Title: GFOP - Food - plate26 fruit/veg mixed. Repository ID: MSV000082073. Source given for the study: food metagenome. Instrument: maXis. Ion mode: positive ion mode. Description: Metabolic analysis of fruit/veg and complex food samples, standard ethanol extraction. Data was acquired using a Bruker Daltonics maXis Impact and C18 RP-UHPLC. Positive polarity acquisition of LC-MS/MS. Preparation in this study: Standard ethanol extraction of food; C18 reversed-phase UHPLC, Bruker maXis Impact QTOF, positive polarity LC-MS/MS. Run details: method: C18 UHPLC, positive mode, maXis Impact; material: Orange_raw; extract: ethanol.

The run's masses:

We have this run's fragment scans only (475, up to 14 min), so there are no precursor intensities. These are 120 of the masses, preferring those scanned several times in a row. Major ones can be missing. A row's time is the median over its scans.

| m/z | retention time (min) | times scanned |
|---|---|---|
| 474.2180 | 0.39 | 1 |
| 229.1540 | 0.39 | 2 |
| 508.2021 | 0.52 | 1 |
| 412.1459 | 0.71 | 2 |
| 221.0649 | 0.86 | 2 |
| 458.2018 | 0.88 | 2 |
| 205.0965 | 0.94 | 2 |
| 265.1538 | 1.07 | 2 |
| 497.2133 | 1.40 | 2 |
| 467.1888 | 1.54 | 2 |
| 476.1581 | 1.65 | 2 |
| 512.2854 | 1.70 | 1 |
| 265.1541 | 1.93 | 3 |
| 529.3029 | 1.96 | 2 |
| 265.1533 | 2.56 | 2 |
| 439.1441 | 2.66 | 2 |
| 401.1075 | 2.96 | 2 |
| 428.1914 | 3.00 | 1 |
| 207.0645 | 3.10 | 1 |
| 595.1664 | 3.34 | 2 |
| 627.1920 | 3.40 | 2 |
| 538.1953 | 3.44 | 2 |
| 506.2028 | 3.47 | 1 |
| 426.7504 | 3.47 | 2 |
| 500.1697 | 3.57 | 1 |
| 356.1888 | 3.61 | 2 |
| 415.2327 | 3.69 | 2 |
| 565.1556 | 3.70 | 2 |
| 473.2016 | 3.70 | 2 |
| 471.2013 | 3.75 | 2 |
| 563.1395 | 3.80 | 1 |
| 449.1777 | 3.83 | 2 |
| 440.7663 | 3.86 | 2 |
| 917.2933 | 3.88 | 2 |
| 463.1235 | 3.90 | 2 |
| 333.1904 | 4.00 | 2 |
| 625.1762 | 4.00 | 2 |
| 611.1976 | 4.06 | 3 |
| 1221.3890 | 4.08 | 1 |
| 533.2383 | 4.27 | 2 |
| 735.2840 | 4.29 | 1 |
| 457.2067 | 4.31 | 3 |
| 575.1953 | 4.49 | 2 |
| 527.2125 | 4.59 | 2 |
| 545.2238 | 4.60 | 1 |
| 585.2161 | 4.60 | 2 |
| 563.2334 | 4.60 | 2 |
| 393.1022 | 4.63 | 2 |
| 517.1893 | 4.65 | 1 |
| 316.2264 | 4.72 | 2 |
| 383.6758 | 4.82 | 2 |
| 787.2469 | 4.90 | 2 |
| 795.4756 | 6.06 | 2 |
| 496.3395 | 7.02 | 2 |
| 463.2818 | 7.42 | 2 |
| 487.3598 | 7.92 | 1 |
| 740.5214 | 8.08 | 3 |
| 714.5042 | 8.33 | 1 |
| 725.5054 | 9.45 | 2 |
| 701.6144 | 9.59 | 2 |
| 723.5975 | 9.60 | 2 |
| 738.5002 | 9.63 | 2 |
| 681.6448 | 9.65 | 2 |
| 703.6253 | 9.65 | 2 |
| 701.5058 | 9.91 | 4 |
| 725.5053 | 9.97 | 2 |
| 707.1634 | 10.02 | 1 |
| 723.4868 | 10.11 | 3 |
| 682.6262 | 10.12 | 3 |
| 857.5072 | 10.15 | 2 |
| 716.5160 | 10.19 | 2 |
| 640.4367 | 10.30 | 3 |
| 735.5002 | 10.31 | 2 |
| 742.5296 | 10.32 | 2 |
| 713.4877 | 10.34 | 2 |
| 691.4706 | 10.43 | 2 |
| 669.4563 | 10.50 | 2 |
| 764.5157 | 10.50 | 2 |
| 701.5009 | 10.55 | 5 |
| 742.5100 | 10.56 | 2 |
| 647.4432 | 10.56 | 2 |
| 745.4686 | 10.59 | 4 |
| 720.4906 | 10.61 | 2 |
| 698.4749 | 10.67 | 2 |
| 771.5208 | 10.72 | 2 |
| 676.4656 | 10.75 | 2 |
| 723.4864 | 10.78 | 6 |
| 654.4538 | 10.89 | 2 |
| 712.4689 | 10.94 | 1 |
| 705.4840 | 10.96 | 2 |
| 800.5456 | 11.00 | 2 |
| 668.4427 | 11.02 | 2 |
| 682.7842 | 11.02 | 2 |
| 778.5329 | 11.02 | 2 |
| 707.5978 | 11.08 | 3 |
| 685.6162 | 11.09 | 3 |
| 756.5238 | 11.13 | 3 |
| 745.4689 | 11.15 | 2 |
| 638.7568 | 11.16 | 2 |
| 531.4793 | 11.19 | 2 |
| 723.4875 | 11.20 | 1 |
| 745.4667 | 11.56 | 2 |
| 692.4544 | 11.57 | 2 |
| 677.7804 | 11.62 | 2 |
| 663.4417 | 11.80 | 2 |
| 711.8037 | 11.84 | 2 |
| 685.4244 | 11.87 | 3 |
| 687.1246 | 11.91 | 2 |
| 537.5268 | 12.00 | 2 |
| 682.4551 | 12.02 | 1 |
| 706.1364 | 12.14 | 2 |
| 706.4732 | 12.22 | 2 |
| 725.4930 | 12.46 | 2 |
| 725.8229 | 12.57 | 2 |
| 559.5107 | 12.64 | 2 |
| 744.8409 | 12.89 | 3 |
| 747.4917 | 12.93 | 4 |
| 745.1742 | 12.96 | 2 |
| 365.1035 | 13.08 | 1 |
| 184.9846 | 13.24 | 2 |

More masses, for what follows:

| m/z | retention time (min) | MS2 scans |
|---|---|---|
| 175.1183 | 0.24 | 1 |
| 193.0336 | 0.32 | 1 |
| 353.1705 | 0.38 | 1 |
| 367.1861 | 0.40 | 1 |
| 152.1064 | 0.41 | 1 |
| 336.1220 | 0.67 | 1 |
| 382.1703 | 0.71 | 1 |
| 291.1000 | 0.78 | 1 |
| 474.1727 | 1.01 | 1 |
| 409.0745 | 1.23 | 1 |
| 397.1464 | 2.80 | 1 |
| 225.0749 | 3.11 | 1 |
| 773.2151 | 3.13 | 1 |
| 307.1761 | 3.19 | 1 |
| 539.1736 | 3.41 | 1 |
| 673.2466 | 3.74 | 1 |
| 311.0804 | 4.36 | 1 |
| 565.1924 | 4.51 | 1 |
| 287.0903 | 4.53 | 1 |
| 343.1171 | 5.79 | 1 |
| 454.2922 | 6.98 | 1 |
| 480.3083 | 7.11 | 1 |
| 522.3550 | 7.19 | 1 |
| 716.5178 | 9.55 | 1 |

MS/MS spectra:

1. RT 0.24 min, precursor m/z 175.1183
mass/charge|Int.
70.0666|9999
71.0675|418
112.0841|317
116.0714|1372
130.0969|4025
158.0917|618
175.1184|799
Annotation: [M+H]+ of C6H14N4O2, probably Arginine, NC(N)=NCCCC(N)C(=O)O.

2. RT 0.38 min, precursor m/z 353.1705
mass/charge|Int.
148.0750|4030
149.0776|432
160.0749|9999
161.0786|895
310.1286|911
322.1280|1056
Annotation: [M+H]+ of C17H24N2O6; a weak lead is CNCCc1c[nH]c2ccc(OC3OC(CO)C(O)C(O)C3O)cc12 or something close to it.
Peak formulas, by exact mass: 148.0750 = C9H10NO+; 160.0749 = C10H10NO+; 310.1286 = C15H20NO6+; 322.1280 = C16H20NO6+

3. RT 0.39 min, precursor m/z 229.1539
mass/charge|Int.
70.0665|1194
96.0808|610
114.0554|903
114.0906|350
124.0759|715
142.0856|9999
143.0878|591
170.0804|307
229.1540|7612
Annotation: Tentatively Tmap, CC(C(=O)N1CCCC1C(=O)[O-])[N+](C)(C)C (C11H21N2O3, [M]+).
Ranked candidates: Tmap, CC(C(=O)N1CCCC1C(=O)[O-])[N+](C)(C)C as [M]+: 69%; C[N+](C)(C)CCC(=O)N1CCCC1C(=O)O as [M]+ (in silico): 3%; something else: 28%
Peak formulas, by exact mass: 70.0665 = C4H8N+; 96.0808 = C6H10N+; 114.0554 = C5H8NO2+; 124.0759 = C7H10NO+; 142.0856 = C7H12NO2+; 229.1540 = C11H21N2O3+ precursor

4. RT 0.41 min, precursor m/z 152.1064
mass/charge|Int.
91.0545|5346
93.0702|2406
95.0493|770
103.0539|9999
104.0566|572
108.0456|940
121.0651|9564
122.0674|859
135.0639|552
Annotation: Level 3: C9H13NO | [M+H]+ | N-Methyltyramine or isomer | CNCCc1ccc(O)cc1.
Peak formulas, by exact mass: 91.0545 = C7H7+; 93.0702 = C7H9+; 95.0493 = C6H7O+; 103.0539 = C8H7+; 121.0651 = C8H9O+

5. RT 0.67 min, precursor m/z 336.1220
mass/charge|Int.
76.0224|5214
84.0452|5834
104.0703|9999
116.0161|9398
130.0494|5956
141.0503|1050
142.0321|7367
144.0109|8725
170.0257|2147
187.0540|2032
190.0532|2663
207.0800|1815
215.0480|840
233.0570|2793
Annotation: Likely Glutathione ethyl ester, CCOC(=O)CNC(=O)C(CS)NC(=O)CCC(N)C(=O)O or a close isomer (C12H21N3O6S, [M+H]+). Likely class: Carboxylic acids and derivatives.
Peak formulas, by exact mass: 76.0224 = C2H6NS+; 84.0452 = C4H6NO+; 104.0703 = C4H10NO2+; 116.0161 = C4H6NOS+; 130.0494 = C5H8NO3+; 141.0503 = C2H9N2O5+; 142.0321 = C6H8NOS+; 144.0109 = C5H6NO2S+; 170.0257 = C7H8NO2S+; 187.0540 = C7H11N2O2S+; 190.0532 = C7H12NO3S+; 207.0800 = C7H15N2O3S+; 215.0480 = C8H11N2O3S+; 233.0570 = C8H13N2O4S+

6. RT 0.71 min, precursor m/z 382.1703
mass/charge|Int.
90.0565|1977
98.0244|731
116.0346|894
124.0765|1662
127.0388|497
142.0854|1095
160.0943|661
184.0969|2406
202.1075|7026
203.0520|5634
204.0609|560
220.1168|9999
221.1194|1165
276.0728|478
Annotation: [M+H]+ of C15H27NO10; a weak lead is CC(C)(COC1OC(CO)C(O)C(O)C1O)C(O)C(=O)NCCC(=O)O or something close to it.
Ranked candidates for C15H27NO10 [M+H]+: CC(C)(COC1OC(CO)C(O)C(O)C1O)C(O)C(=O)NCCC(=O)O: 24%; something else: 76%
Peak formulas, by exact mass: 98.0244 = C4H4NO2+; 116.0346 = C4H6NO3+; 124.0765 = C7H10NO+; 127.0388 = C6H7O3+; 142.0854 = C7H12NO2+; 184.0969 = C9H14NO3+; 202.1075 = C9H16NO4+; 220.1168 = C9H18NO5+

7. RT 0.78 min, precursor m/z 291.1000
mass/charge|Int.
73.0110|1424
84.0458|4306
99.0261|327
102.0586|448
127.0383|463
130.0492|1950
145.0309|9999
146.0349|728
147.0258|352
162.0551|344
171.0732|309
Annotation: [M+H]+ of C11H18N2O5S, probably Glutamyl-S-allylcysteine, C=CCSCC(NC(=O)CCC(N)C(=O)O)C(=O)O.
Ranked candidates for C11H18N2O5S [M+H]+: Glutamyl-S-allylcysteine, C=CCSCC(NC(=O)CCC(N)C(=O)O)C(=O)O: 83%; something else: 17%
Peak formulas, by exact mass: 73.0110 = C3H5S+; 127.0383 = C6H7O3+; 130.0492 = C5H8NO3+; 145.0309 = C6H9O2S+

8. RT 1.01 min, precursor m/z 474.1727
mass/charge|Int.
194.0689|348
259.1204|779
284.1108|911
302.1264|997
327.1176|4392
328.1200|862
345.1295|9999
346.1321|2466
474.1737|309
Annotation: [M+H]+ of C20H23N7O7, probably Folinic acid, Nc1nc(=O)c2c([nH]1)NCC(CNc1ccc(C(=O)NC(CCC(=O)O)C(=O)O)cc1)N2C=O.
Ranked candidates for C20H23N7O7 [M+H]+: Folinic acid, Nc1nc(=O)c2c([nH]1)NCC(CNc1ccc(C(=O)NC(CCC(=O)O)C(=O)O)cc1)N2C=O: 75%; CN1C(=O)c2nc(N)nc(=O)n2CC1CNc1ccc(C(=O)NC(CCC(=O)O)C(=O)O)cc1: 5%; 10-Formyltetrahydrofolate, Nc1nc2c(c(=O)[nH]1)NC(CN(C=O)c1ccc(C(=O)NC(CCC(=O)O)C(=O)O)cc1)CN2: 3%; something else: 17%
Peak formulas, by exact mass: 345.1295 = C15H17N6O4+; 474.1737 = C20H24N7O7+ precursor

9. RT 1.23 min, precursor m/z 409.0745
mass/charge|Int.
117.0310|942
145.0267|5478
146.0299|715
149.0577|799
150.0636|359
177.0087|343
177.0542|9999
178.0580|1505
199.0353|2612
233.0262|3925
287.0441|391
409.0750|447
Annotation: [M+Na]+ of C16H18O11, probably O-Feruloylgalactaric acid, COc1cc(C=CC(=O)OC(C(=O)O)C(O)C(O)C(O)C(=O)O)ccc1O.
Ranked candidates for C16H18O11 [M+Na]+: O-Feruloylgalactaric acid, COc1cc(C=CC(=O)OC(C(=O)O)C(O)C(O)C(O)C(=O)O)ccc1O: 85%; something else: 15%
Peak formulas, by exact mass: 117.0310 = C6H6NaO+; 177.0542 = C10H9O3+ feruloyl acylium; 199.0353 = C10H8NaO3+; 409.0750 = C16H18NaO11+ precursor

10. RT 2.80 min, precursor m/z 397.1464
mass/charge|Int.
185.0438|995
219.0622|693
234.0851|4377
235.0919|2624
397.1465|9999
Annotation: [M+Na]+ of C17H26O9; a weak lead is Dihydrosyringin, COc1cc(CCCO)cc(OC)c1OC1OC(CO)C(O)C(O)C1O or something close to it.
Peak formulas, by exact mass: 185.0438 = C8H9O5+; 219.0622 = C10H12NaO4+; 235.0919 = C11H16NaO4+; 397.1465 = C17H26NaO9+ precursor

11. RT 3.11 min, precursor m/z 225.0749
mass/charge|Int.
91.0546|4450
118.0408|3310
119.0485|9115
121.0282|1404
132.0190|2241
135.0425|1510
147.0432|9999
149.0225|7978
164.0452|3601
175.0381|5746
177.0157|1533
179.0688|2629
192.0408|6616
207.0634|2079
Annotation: C11H12O5, [M+H]+: Sinapic acid or an isomer (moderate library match). COc1cc(C=CC(=O)O)cc(OC)c1O The isomer 6,8-dihydroxy-7-methoxy-3-methyl-3,4-dihydroisochromen-1-one (COc1c(O)cc2c(c1O)C(=O)OC(C)C2) fits about as well.
Peak formulas, by exact mass: 91.0546 = C7H7+; 119.0485 = C8H7O+; 121.0282 = C7H5O2+; 135.0425 = C8H7O2+; 147.0432 = C9H7O2+; 149.0225 = C8H5O3+; 175.0381 = C10H7O3+; 179.0688 = C10H11O3+; 207.0634 = C11H11O4+

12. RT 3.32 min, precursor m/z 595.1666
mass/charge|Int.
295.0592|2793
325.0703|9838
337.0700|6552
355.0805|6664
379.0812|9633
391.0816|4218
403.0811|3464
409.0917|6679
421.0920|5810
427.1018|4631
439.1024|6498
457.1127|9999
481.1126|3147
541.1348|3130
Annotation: [M+H]+, C27H30O15, O=c1cc(-c2ccc(O)cc2)oc2c(C3OC(CO)C(O)C(O)C3O)c(O)c(C3OC(CO)C(O)C(O)C3O)c(O)c12, Vicenin 2 [level 2] The isomer 5,7-dihydroxy-3-(4-hydroxyphenyl)-6,8-bis[3,4,5-trihydroxy-6-(hydroxymethyl)oxan-2-yl]chromen-4-one (O=c1c(-c2ccc(O)cc2)coc2c(C3OC(CO)C(O)C(O)C3O)c(O)c(C3OC(CO)C(O)C(O)C3O)c(O)c12) fits about as well.
Peak formulas, by exact mass: 295.0592 = C17H11O5+; 325.0703 = C18H13O6+; 337.0700 = C19H13O6+; 355.0805 = C19H15O7+; 421.0920 = C16H21O13+; 427.1018 = C22H19O9+; 439.1024 = C16H23O14+; 541.1348 = C27H25O12+

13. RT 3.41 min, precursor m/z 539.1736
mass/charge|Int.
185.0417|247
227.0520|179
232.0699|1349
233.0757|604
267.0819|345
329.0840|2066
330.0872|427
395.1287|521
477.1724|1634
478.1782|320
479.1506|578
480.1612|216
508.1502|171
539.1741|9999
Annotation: [M+Na]+ of C23H32O13; a weak lead is COc1cc(C=CCO)cc(OC)c1OC1OC(COC(=O)CC(C)(O)CC(=O)O)C(O)C(O)C1O or something close to it. Likely class: Saccharolipids.
Peak formulas, by exact mass: 185.0417 = C6H10NaO5+; 477.1724 = C22H30NaO10+; 479.1506 = C21H28NaO11+; 539.1741 = C23H32NaO13+ precursor

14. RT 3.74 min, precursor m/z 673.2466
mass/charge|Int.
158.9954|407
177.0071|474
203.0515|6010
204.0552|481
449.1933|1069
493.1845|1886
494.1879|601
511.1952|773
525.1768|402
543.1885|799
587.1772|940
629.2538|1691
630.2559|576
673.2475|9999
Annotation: [M+Na]+ of C32H42O14; a weak lead is CC1(C)OC2CC(=O)OCC23C1CC(=O)C1(C)C3CCC(C)(C(OC2OC(CO)C(O)C(O)C2O)c2ccoc2)C12OC2C(=O)O or something close to it.
Peak formulas, by exact mass: 203.0515 = C6H12NaO6+; 543.1885 = C28H31O11+; 629.2538 = C31H42NaO12+; 673.2475 = C32H42NaO14+ precursor

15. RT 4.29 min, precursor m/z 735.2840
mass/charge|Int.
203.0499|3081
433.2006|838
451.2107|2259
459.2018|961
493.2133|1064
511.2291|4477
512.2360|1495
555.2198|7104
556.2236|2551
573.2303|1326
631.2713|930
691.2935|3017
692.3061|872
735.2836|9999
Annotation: [M+Na]+ of C34H48O16; a weak lead is Nomilinic acid glycoside, CC(=O)OC(CC(=O)O)C1(C)C(C(C)(C)O)CC(=O)C2(C)C1CCC(C)(C(OC1OC(CO)C(O)C(O)C1O)c1ccoc1)C21OC1C(=O)O or something close to it.
Ranked candidates for C34H48O16 [M+Na]+: Nomilinic acid glycoside, CC(=O)OC(CC(=O)O)C1(C)C(C(C)(C)O)CC(=O)C2(C)C1CCC(C)(C(OC1OC(CO)C(O)C(O)C1O)c1ccoc1)C21OC1C(=O)O: 15%; something else: 85%
Peak formulas, by exact mass: 555.2198 = C28H36NaO10+; 691.2935 = C33H48NaO14+; 735.2836 = C34H48NaO16+ precursor

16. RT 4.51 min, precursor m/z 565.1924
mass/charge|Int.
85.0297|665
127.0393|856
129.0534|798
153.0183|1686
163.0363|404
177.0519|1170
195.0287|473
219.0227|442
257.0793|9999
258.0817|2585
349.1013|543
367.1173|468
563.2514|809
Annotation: [M+H]+ of C27H32O13; a weak lead is CC1OC(OCC2OC(Oc3cc(O)c4c(c3)OC(c3ccccc3)CC4=O)C(O)C(O)C2O)C(O)C(O)C1O or something close to it.
Ranked candidates for C27H32O13 [M+H]+: CC1OC(OCC2OC(Oc3cc(O)c4c(c3)OC(c3ccccc3)CC4=O)C(O)C(O)C2O)C(O)C(O)C1O: 24%; Pinocembrin 7-rhamnosylglucoside, CC1OC(OC2C(Oc3cc(O)c4c(c3)OC(c3ccccc3)CC4=O)OC(CO)C(O)C2O)C(O)C(O)C1O: 17%; CC1OC(OC2C(O)C(CO)OC(Oc3cc(O)c4c(c3)OC(c3ccccc3)CC4=O)C2O)C(O)C(O)C1O: 4%; something else: 55%
Peak formulas, by exact mass: 85.0297 = C4H5O2+; 127.0393 = C6H7O3+; 129.0534 = C6H9O3+; 153.0183 = C7H5O4+; 195.0287 = C9H7O5+; 257.0793 = C15H13O4+; 367.1173 = C21H19O6+

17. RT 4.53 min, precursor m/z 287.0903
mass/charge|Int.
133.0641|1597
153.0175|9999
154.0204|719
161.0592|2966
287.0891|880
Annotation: isosakuranetin, C16H14O5, [M+H]+, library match (level 2). SMILES COc1ccc(C2CC(=O)c3c(O)cc(O)cc3O2)cc1.
Peak formulas, by exact mass: 133.0641 = C9H9O+; 153.0175 = C7H5O4+; 161.0592 = C10H9O2+; 287.0891 = C16H15O5+ precursor

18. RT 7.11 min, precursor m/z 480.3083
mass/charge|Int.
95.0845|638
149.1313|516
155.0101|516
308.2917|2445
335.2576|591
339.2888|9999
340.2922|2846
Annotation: Lipid: LPE 18:1 (C23H46NO7P, [M+H]+).
Peak formulas, by exact mass: 95.0845 = C7H11+; 149.1313 = C11H17+; 155.0101 = C3H8O5P+; 308.2917 = C20H38NO+; 335.2576 = C21H35O3+; 339.2888 = C21H39O3+

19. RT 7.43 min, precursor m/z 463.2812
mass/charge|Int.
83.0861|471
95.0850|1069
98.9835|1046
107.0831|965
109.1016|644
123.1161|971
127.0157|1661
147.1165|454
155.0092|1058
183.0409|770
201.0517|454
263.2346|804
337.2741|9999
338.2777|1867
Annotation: [M+H]+ of C23H43O7P; a weak lead is CCCCCC=CCC=CCCCCCCCC(=O)OCC(O)COP(=O)(O)OCC or something close to it.
Ranked candidates for C23H43O7P [M+H]+: CCCCCC=CCC=CCCCCCCCC(=O)OCC(O)COP(=O)(O)OCC: 41%; CCCCCC=CCC=CCCCCCCCC(=O)OC(CO)COP(=O)(O)OCC (in silico): 5%; something else: 54%
Peak formulas, by exact mass: 83.0861 = C6H11+; 95.0850 = C7H11+; 98.9835 = H4O4P+; 109.1016 = C8H13+; 123.1161 = C9H15+; 127.0157 = C2H8O4P+; 147.1165 = C11H15+; 155.0092 = C3H8O5P+; 183.0409 = C5H12O5P+; 201.0517 = C5H14O6P+; 263.2346 = C18H31O+; 337.2741 = C21H37O3+

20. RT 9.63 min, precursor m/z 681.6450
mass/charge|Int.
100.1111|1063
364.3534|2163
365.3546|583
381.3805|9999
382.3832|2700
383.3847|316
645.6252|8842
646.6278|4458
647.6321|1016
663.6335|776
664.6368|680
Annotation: [M+H]+ of C42H84N2O4; a weak lead is CCCCCCC(O)CCCCCCCCCCC(=O)NCCCCCCNC(=O)CCCCCCCCCCC(O)CCCCCC or something close to it. Likely class: Fatty Acyls.
Peak formulas, by exact mass: 100.1111 = C6H14N+; 364.3534 = C24H46NO+; 381.3805 = C24H49N2O+; 645.6252 = C42H81N2O2+; 663.6335 = C42H83N2O3+

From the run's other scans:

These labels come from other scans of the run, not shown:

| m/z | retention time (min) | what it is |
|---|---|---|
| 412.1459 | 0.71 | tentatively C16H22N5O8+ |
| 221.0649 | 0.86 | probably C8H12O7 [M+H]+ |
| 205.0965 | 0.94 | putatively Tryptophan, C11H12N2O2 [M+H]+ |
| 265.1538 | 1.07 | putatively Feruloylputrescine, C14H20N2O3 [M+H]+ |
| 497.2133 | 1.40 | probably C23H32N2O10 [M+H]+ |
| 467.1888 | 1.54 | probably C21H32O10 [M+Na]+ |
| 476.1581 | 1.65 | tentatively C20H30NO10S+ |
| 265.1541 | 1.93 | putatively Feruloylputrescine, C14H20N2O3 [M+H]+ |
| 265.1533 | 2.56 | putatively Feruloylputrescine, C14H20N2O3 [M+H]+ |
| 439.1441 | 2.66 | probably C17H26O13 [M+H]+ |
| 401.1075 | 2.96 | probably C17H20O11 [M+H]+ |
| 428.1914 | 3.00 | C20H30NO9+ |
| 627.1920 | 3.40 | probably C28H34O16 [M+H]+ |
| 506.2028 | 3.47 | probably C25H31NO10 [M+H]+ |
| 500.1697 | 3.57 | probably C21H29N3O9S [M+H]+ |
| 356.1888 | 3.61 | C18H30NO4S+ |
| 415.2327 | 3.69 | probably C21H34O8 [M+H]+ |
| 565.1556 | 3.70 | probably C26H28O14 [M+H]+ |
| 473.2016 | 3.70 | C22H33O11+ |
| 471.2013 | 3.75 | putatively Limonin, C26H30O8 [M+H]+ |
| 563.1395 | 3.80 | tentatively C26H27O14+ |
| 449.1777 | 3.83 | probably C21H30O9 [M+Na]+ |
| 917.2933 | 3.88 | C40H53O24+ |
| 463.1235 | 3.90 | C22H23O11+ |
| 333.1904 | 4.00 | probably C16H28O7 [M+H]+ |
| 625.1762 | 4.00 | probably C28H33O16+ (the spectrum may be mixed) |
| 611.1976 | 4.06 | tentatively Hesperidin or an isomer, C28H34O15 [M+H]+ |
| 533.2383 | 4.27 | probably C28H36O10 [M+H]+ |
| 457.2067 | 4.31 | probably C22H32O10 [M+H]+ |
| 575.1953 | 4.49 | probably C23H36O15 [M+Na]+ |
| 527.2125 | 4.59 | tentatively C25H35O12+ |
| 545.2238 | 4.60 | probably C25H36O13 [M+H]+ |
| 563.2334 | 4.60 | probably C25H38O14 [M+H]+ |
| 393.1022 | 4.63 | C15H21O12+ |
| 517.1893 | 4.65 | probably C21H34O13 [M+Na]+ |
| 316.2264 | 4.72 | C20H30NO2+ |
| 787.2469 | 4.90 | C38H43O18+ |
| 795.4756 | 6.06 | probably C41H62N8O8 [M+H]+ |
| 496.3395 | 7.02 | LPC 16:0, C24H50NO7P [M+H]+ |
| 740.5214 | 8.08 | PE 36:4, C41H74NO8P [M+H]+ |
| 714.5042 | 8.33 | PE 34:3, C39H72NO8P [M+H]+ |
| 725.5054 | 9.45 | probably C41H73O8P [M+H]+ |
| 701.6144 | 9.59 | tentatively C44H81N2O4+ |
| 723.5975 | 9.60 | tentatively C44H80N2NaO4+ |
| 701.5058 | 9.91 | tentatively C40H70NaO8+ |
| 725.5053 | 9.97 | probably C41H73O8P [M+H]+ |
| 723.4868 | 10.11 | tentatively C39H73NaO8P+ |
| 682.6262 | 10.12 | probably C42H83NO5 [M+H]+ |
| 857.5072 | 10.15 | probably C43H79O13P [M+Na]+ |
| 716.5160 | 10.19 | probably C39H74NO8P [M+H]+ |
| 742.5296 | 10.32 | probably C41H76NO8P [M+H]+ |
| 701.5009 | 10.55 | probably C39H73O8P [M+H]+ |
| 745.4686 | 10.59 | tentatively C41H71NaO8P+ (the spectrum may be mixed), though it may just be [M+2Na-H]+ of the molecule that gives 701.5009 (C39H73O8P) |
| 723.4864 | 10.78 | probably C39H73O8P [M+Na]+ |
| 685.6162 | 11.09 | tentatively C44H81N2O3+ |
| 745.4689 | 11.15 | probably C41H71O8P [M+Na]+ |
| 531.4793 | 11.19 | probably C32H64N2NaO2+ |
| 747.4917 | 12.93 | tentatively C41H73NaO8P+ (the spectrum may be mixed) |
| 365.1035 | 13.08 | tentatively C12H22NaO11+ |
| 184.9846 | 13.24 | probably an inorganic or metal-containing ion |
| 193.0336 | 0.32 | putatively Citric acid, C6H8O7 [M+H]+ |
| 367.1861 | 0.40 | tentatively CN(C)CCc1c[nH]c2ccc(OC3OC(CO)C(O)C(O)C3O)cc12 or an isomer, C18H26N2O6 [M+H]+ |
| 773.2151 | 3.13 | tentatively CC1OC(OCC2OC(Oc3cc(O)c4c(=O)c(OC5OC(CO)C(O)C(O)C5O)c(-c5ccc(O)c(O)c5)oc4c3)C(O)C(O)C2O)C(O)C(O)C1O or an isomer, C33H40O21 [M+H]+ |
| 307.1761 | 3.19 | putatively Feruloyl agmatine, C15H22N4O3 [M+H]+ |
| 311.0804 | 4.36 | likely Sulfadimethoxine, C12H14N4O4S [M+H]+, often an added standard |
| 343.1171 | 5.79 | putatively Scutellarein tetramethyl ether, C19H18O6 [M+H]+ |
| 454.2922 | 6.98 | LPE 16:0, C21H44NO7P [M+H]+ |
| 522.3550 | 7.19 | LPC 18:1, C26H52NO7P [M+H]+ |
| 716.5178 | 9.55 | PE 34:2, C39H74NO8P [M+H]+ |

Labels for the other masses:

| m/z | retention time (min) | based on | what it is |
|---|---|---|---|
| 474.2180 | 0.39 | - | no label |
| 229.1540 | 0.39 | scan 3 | tentatively Tmap, C11H21N2O3 [M]+ |
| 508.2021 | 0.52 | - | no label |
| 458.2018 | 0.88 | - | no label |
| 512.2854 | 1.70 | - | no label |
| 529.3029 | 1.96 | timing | probably [2M+H]+ of the molecule that gives 265.1541 (putatively Feruloylputrescine) |
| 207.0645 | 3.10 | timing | probably [M+H-H2O]+ of the molecule that gives 225.0749 (tentatively Sinapic acid or an isomer) |
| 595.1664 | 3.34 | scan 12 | putatively Vicenin 2 or an isomer, C27H30O15 [M+H]+ |
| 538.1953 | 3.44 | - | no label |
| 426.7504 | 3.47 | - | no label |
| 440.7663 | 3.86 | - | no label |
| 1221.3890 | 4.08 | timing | probably [2M+H]+ of the molecule that gives 611.1976 (tentatively Hesperidin or an isomer) |
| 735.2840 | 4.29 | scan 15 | tentatively Nomilinic acid glycoside or an isomer, C34H48O16 [M+Na]+ |
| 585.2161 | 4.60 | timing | probably [M+Na]+ of the molecule that gives 563.2334 (C25H38O14) |
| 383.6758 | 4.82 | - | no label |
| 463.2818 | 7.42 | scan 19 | tentatively CCCCCC=CCC=CCCCCCCCC(=O)OCC(O)COP(=O)(O)OCC or an isomer, C23H43O7P [M+H]+ |
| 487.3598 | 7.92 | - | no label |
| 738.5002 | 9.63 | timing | probably [M+Na]+ of the molecule that gives 716.5178 (PE 34:2) |
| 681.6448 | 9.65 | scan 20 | tentatively CCCCCCC(O)CCCCCCCCCCC(=O)NCCCCCCNC(=O)CCCCCCCCCCC(O)CCCCCC or an isomer, C42H84N2O4 [M+H]+, usually a lab contaminant |
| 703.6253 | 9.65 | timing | probably [M+Na]+ of the molecule that gives 681.6448 (C42H84N2O4), usually a lab contaminant |
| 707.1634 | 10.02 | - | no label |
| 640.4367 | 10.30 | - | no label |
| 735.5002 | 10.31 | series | probably a PEG-type polymer or detergent, in a series 44.026 Da apart in neutral mass |
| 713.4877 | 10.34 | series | probably a PEG-type polymer or detergent, in a series 44.026 Da apart in neutral mass |
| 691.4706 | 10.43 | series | probably a PEG-type polymer or detergent, in a series 44.026 Da apart in neutral mass |
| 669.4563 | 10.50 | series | probably a PEG-type polymer or detergent, in a series 44.026 Da apart in neutral mass |
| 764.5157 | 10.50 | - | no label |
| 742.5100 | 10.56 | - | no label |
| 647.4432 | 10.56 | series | probably a PEG-type polymer or detergent, in a series 44.026 Da apart in neutral mass |
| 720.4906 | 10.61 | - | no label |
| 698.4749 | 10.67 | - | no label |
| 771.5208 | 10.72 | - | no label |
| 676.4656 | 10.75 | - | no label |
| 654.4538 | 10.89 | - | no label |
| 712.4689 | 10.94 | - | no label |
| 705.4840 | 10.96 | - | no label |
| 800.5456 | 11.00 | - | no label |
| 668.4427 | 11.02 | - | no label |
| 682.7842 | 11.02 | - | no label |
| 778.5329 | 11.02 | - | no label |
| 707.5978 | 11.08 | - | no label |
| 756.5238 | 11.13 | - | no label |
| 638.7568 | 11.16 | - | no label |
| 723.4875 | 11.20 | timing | probably [M+H]+ of the molecule that gives 745.4689 (C41H71O8P) |
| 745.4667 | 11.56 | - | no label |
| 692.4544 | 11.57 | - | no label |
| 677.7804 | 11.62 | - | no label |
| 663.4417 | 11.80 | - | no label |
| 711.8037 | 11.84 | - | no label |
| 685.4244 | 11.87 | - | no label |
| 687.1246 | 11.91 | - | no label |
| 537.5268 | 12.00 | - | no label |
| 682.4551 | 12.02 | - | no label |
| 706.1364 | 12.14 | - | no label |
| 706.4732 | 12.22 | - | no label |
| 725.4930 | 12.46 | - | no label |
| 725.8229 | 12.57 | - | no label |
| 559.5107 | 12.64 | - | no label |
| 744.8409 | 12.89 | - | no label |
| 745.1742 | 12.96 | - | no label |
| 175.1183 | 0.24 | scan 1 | likely Arginine, C6H14N4O2 [M+H]+ |
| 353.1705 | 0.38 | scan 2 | tentatively CNCCc1c[nH]c2ccc(OC3OC(CO)C(O)C(O)C3O)cc12 or an isomer, C17H24N2O6 [M+H]+ |
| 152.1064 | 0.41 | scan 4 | tentatively N-Methyltyramine or an isomer, C9H13NO [M+H]+ |
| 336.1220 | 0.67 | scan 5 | likely Glutathione ethyl ester or an isomer, C12H21N3O6S [M+H]+ |
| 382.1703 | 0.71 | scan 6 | tentatively CC(C)(COC1OC(CO)C(O)C(O)C1O)C(O)C(=O)NCCC(=O)O or an isomer, C15H27NO10 [M+H]+ |
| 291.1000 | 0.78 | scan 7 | likely Glutamyl-S-allylcysteine, C11H18N2O5S [M+H]+ |
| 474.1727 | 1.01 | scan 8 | likely Folinic acid, C20H23N7O7 [M+H]+ |
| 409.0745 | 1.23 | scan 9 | likely O-Feruloylgalactaric acid, C16H18O11 [M+Na]+ |
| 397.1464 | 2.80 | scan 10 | tentatively Dihydrosyringin or an isomer, C17H26O9 [M+Na]+ |
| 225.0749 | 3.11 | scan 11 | tentatively Sinapic acid or an isomer, C11H12O5 [M+H]+ |
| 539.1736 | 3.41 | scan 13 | tentatively COc1cc(C=CCO)cc(OC)c1OC1OC(COC(=O)CC(C)(O)CC(=O)O)C(O)C(O)C1O or an isomer, C23H32O13 [M+Na]+ |
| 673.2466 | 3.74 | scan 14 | tentatively CC1(C)OC2CC(=O)OCC23C1CC(=O)C1(C)C3CCC(C)(C(OC2OC(CO)C(O)C(O)C2O)c2ccoc2)C12OC2C(=O)O or an isomer, C32H42O14 [M+Na]+ |
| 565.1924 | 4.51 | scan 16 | tentatively CC1OC(OCC2OC(Oc3cc(O)c4c(c3)OC(c3ccccc3)CC4=O)C(O)C(O)C2O)C(O)C(O)C1O or an isomer, C27H32O13 [M+H]+ |
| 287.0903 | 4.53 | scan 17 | putatively isosakuranetin, C16H14O5 [M+H]+ |
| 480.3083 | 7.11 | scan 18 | LPE 18:1, C23H46NO7P [M+H]+ |

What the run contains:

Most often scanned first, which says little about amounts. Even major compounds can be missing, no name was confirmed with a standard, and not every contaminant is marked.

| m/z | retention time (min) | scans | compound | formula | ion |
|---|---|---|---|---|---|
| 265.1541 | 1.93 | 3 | putatively Feruloylputrescine | C14H20N2O3 | [M+H]+ |
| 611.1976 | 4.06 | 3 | tentatively Hesperidin or an isomer | C28H34O15 | [M+H]+ |
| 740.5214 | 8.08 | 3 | PE 36:4 | C41H74NO8P | [M+H]+ |
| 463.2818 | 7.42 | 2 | tentatively CCCCCC=CCC=CCCCCCCCC(=O)OCC(O)COP(=O)(O)OCC or an isomer | C23H43O7P | [M+H]+ |
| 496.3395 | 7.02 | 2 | LPC 16:0 | C24H50NO7P | [M+H]+ |
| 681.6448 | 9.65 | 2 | tentatively CCCCCCC(O)CCCCCCCCCCC(=O)NCCCCCCNC(=O)CCCCCCCCCCC(O)CCCCCC or an isomer, usually a lab contaminant | C42H84N2O4 | [M+H]+ |
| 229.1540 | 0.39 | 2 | tentatively Tmap | C11H21N2O3 | [M]+ |
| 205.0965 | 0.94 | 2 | putatively Tryptophan | C11H12N2O2 | [M+H]+ |
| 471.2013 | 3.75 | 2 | putatively Limonin | C26H30O8 | [M+H]+ |
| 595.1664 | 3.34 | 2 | putatively Vicenin 2 or an isomer | C27H30O15 | [M+H]+ |
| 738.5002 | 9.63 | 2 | PE 34:2 | C39H74NO8P | probably [M+Na]+ |
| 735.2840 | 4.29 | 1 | tentatively Nomilinic acid glycoside or an isomer | C34H48O16 | [M+Na]+ |
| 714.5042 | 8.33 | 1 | PE 34:3 | C39H72NO8P | [M+H]+ |
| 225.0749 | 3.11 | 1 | tentatively Sinapic acid or an isomer | C11H12O5 | [M+H]+ |
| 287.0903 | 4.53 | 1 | putatively isosakuranetin | C16H14O5 | [M+H]+ |
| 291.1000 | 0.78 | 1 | likely Glutamyl-S-allylcysteine | C11H18N2O5S | [M+H]+ |
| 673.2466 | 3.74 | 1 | tentatively CC1(C)OC2CC(=O)OCC23C1CC(=O)C1(C)C3CCC(C)(C(OC2OC(CO)C(O)C(O)C2O)c2ccoc2)C12OC2C(=O)O or an isomer | C32H42O14 | [M+Na]+ |
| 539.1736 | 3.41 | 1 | tentatively COc1cc(C=CCO)cc(OC)c1OC1OC(COC(=O)CC(C)(O)CC(=O)O)C(O)C(O)C1O or an isomer | C23H32O13 | [M+Na]+ |
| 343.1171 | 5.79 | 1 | putatively Scutellarein tetramethyl ether | C19H18O6 | [M+H]+ |
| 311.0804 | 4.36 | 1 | likely Sulfadimethoxine, often an added standard | C12H14N4O4S | [M+H]+ |
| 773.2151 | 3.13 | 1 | tentatively CC1OC(OCC2OC(Oc3cc(O)c4c(=O)c(OC5OC(CO)C(O)C(O)C5O)c(-c5ccc(O)c(O)c5)oc4c3)C(O)C(O)C2O)C(O)C(O)C1O or an isomer | C33H40O21 | [M+H]+ |
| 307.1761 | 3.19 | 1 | putatively Feruloyl agmatine | C15H22N4O3 | [M+H]+ |
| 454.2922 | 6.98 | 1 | LPE 16:0 | C21H44NO7P | [M+H]+ |
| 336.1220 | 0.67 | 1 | likely Glutathione ethyl ester or an isomer | C12H21N3O6S | [M+H]+ |
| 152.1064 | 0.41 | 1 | tentatively N-Methyltyramine or an isomer | C9H13NO | [M+H]+ |
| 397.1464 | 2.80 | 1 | tentatively Dihydrosyringin or an isomer | C17H26O9 | [M+Na]+ |
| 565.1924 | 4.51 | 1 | tentatively CC1OC(OCC2OC(Oc3cc(O)c4c(c3)OC(c3ccccc3)CC4=O)C(O)C(O)C2O)C(O)C(O)C1O or an isomer | C27H32O13 | [M+H]+ |
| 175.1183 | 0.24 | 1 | likely Arginine | C6H14N4O2 | [M+H]+ |
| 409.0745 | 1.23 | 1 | likely O-Feruloylgalactaric acid | C16H18O11 | [M+Na]+ |
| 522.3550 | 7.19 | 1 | LPC 18:1 | C26H52NO7P | [M+H]+ |
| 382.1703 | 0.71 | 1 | tentatively CC(C)(COC1OC(CO)C(O)C(O)C1O)C(O)C(=O)NCCC(=O)O or an isomer | C15H27NO10 | [M+H]+ |
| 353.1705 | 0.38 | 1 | tentatively CNCCc1c[nH]c2ccc(OC3OC(CO)C(O)C(O)C3O)cc12 or an isomer | C17H24N2O6 | [M+H]+ |
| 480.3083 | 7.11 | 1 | LPE 18:1 | C23H46NO7P | [M+H]+ |
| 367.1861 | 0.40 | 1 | tentatively CN(C)CCc1c[nH]c2ccc(OC3OC(CO)C(O)C(O)C3O)cc12 or an isomer | C18H26N2O6 | [M+H]+ |
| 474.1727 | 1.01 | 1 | likely Folinic acid | C20H23N7O7 | [M+H]+ |
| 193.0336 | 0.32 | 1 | putatively Citric acid | C6H8O7 | [M+H]+ |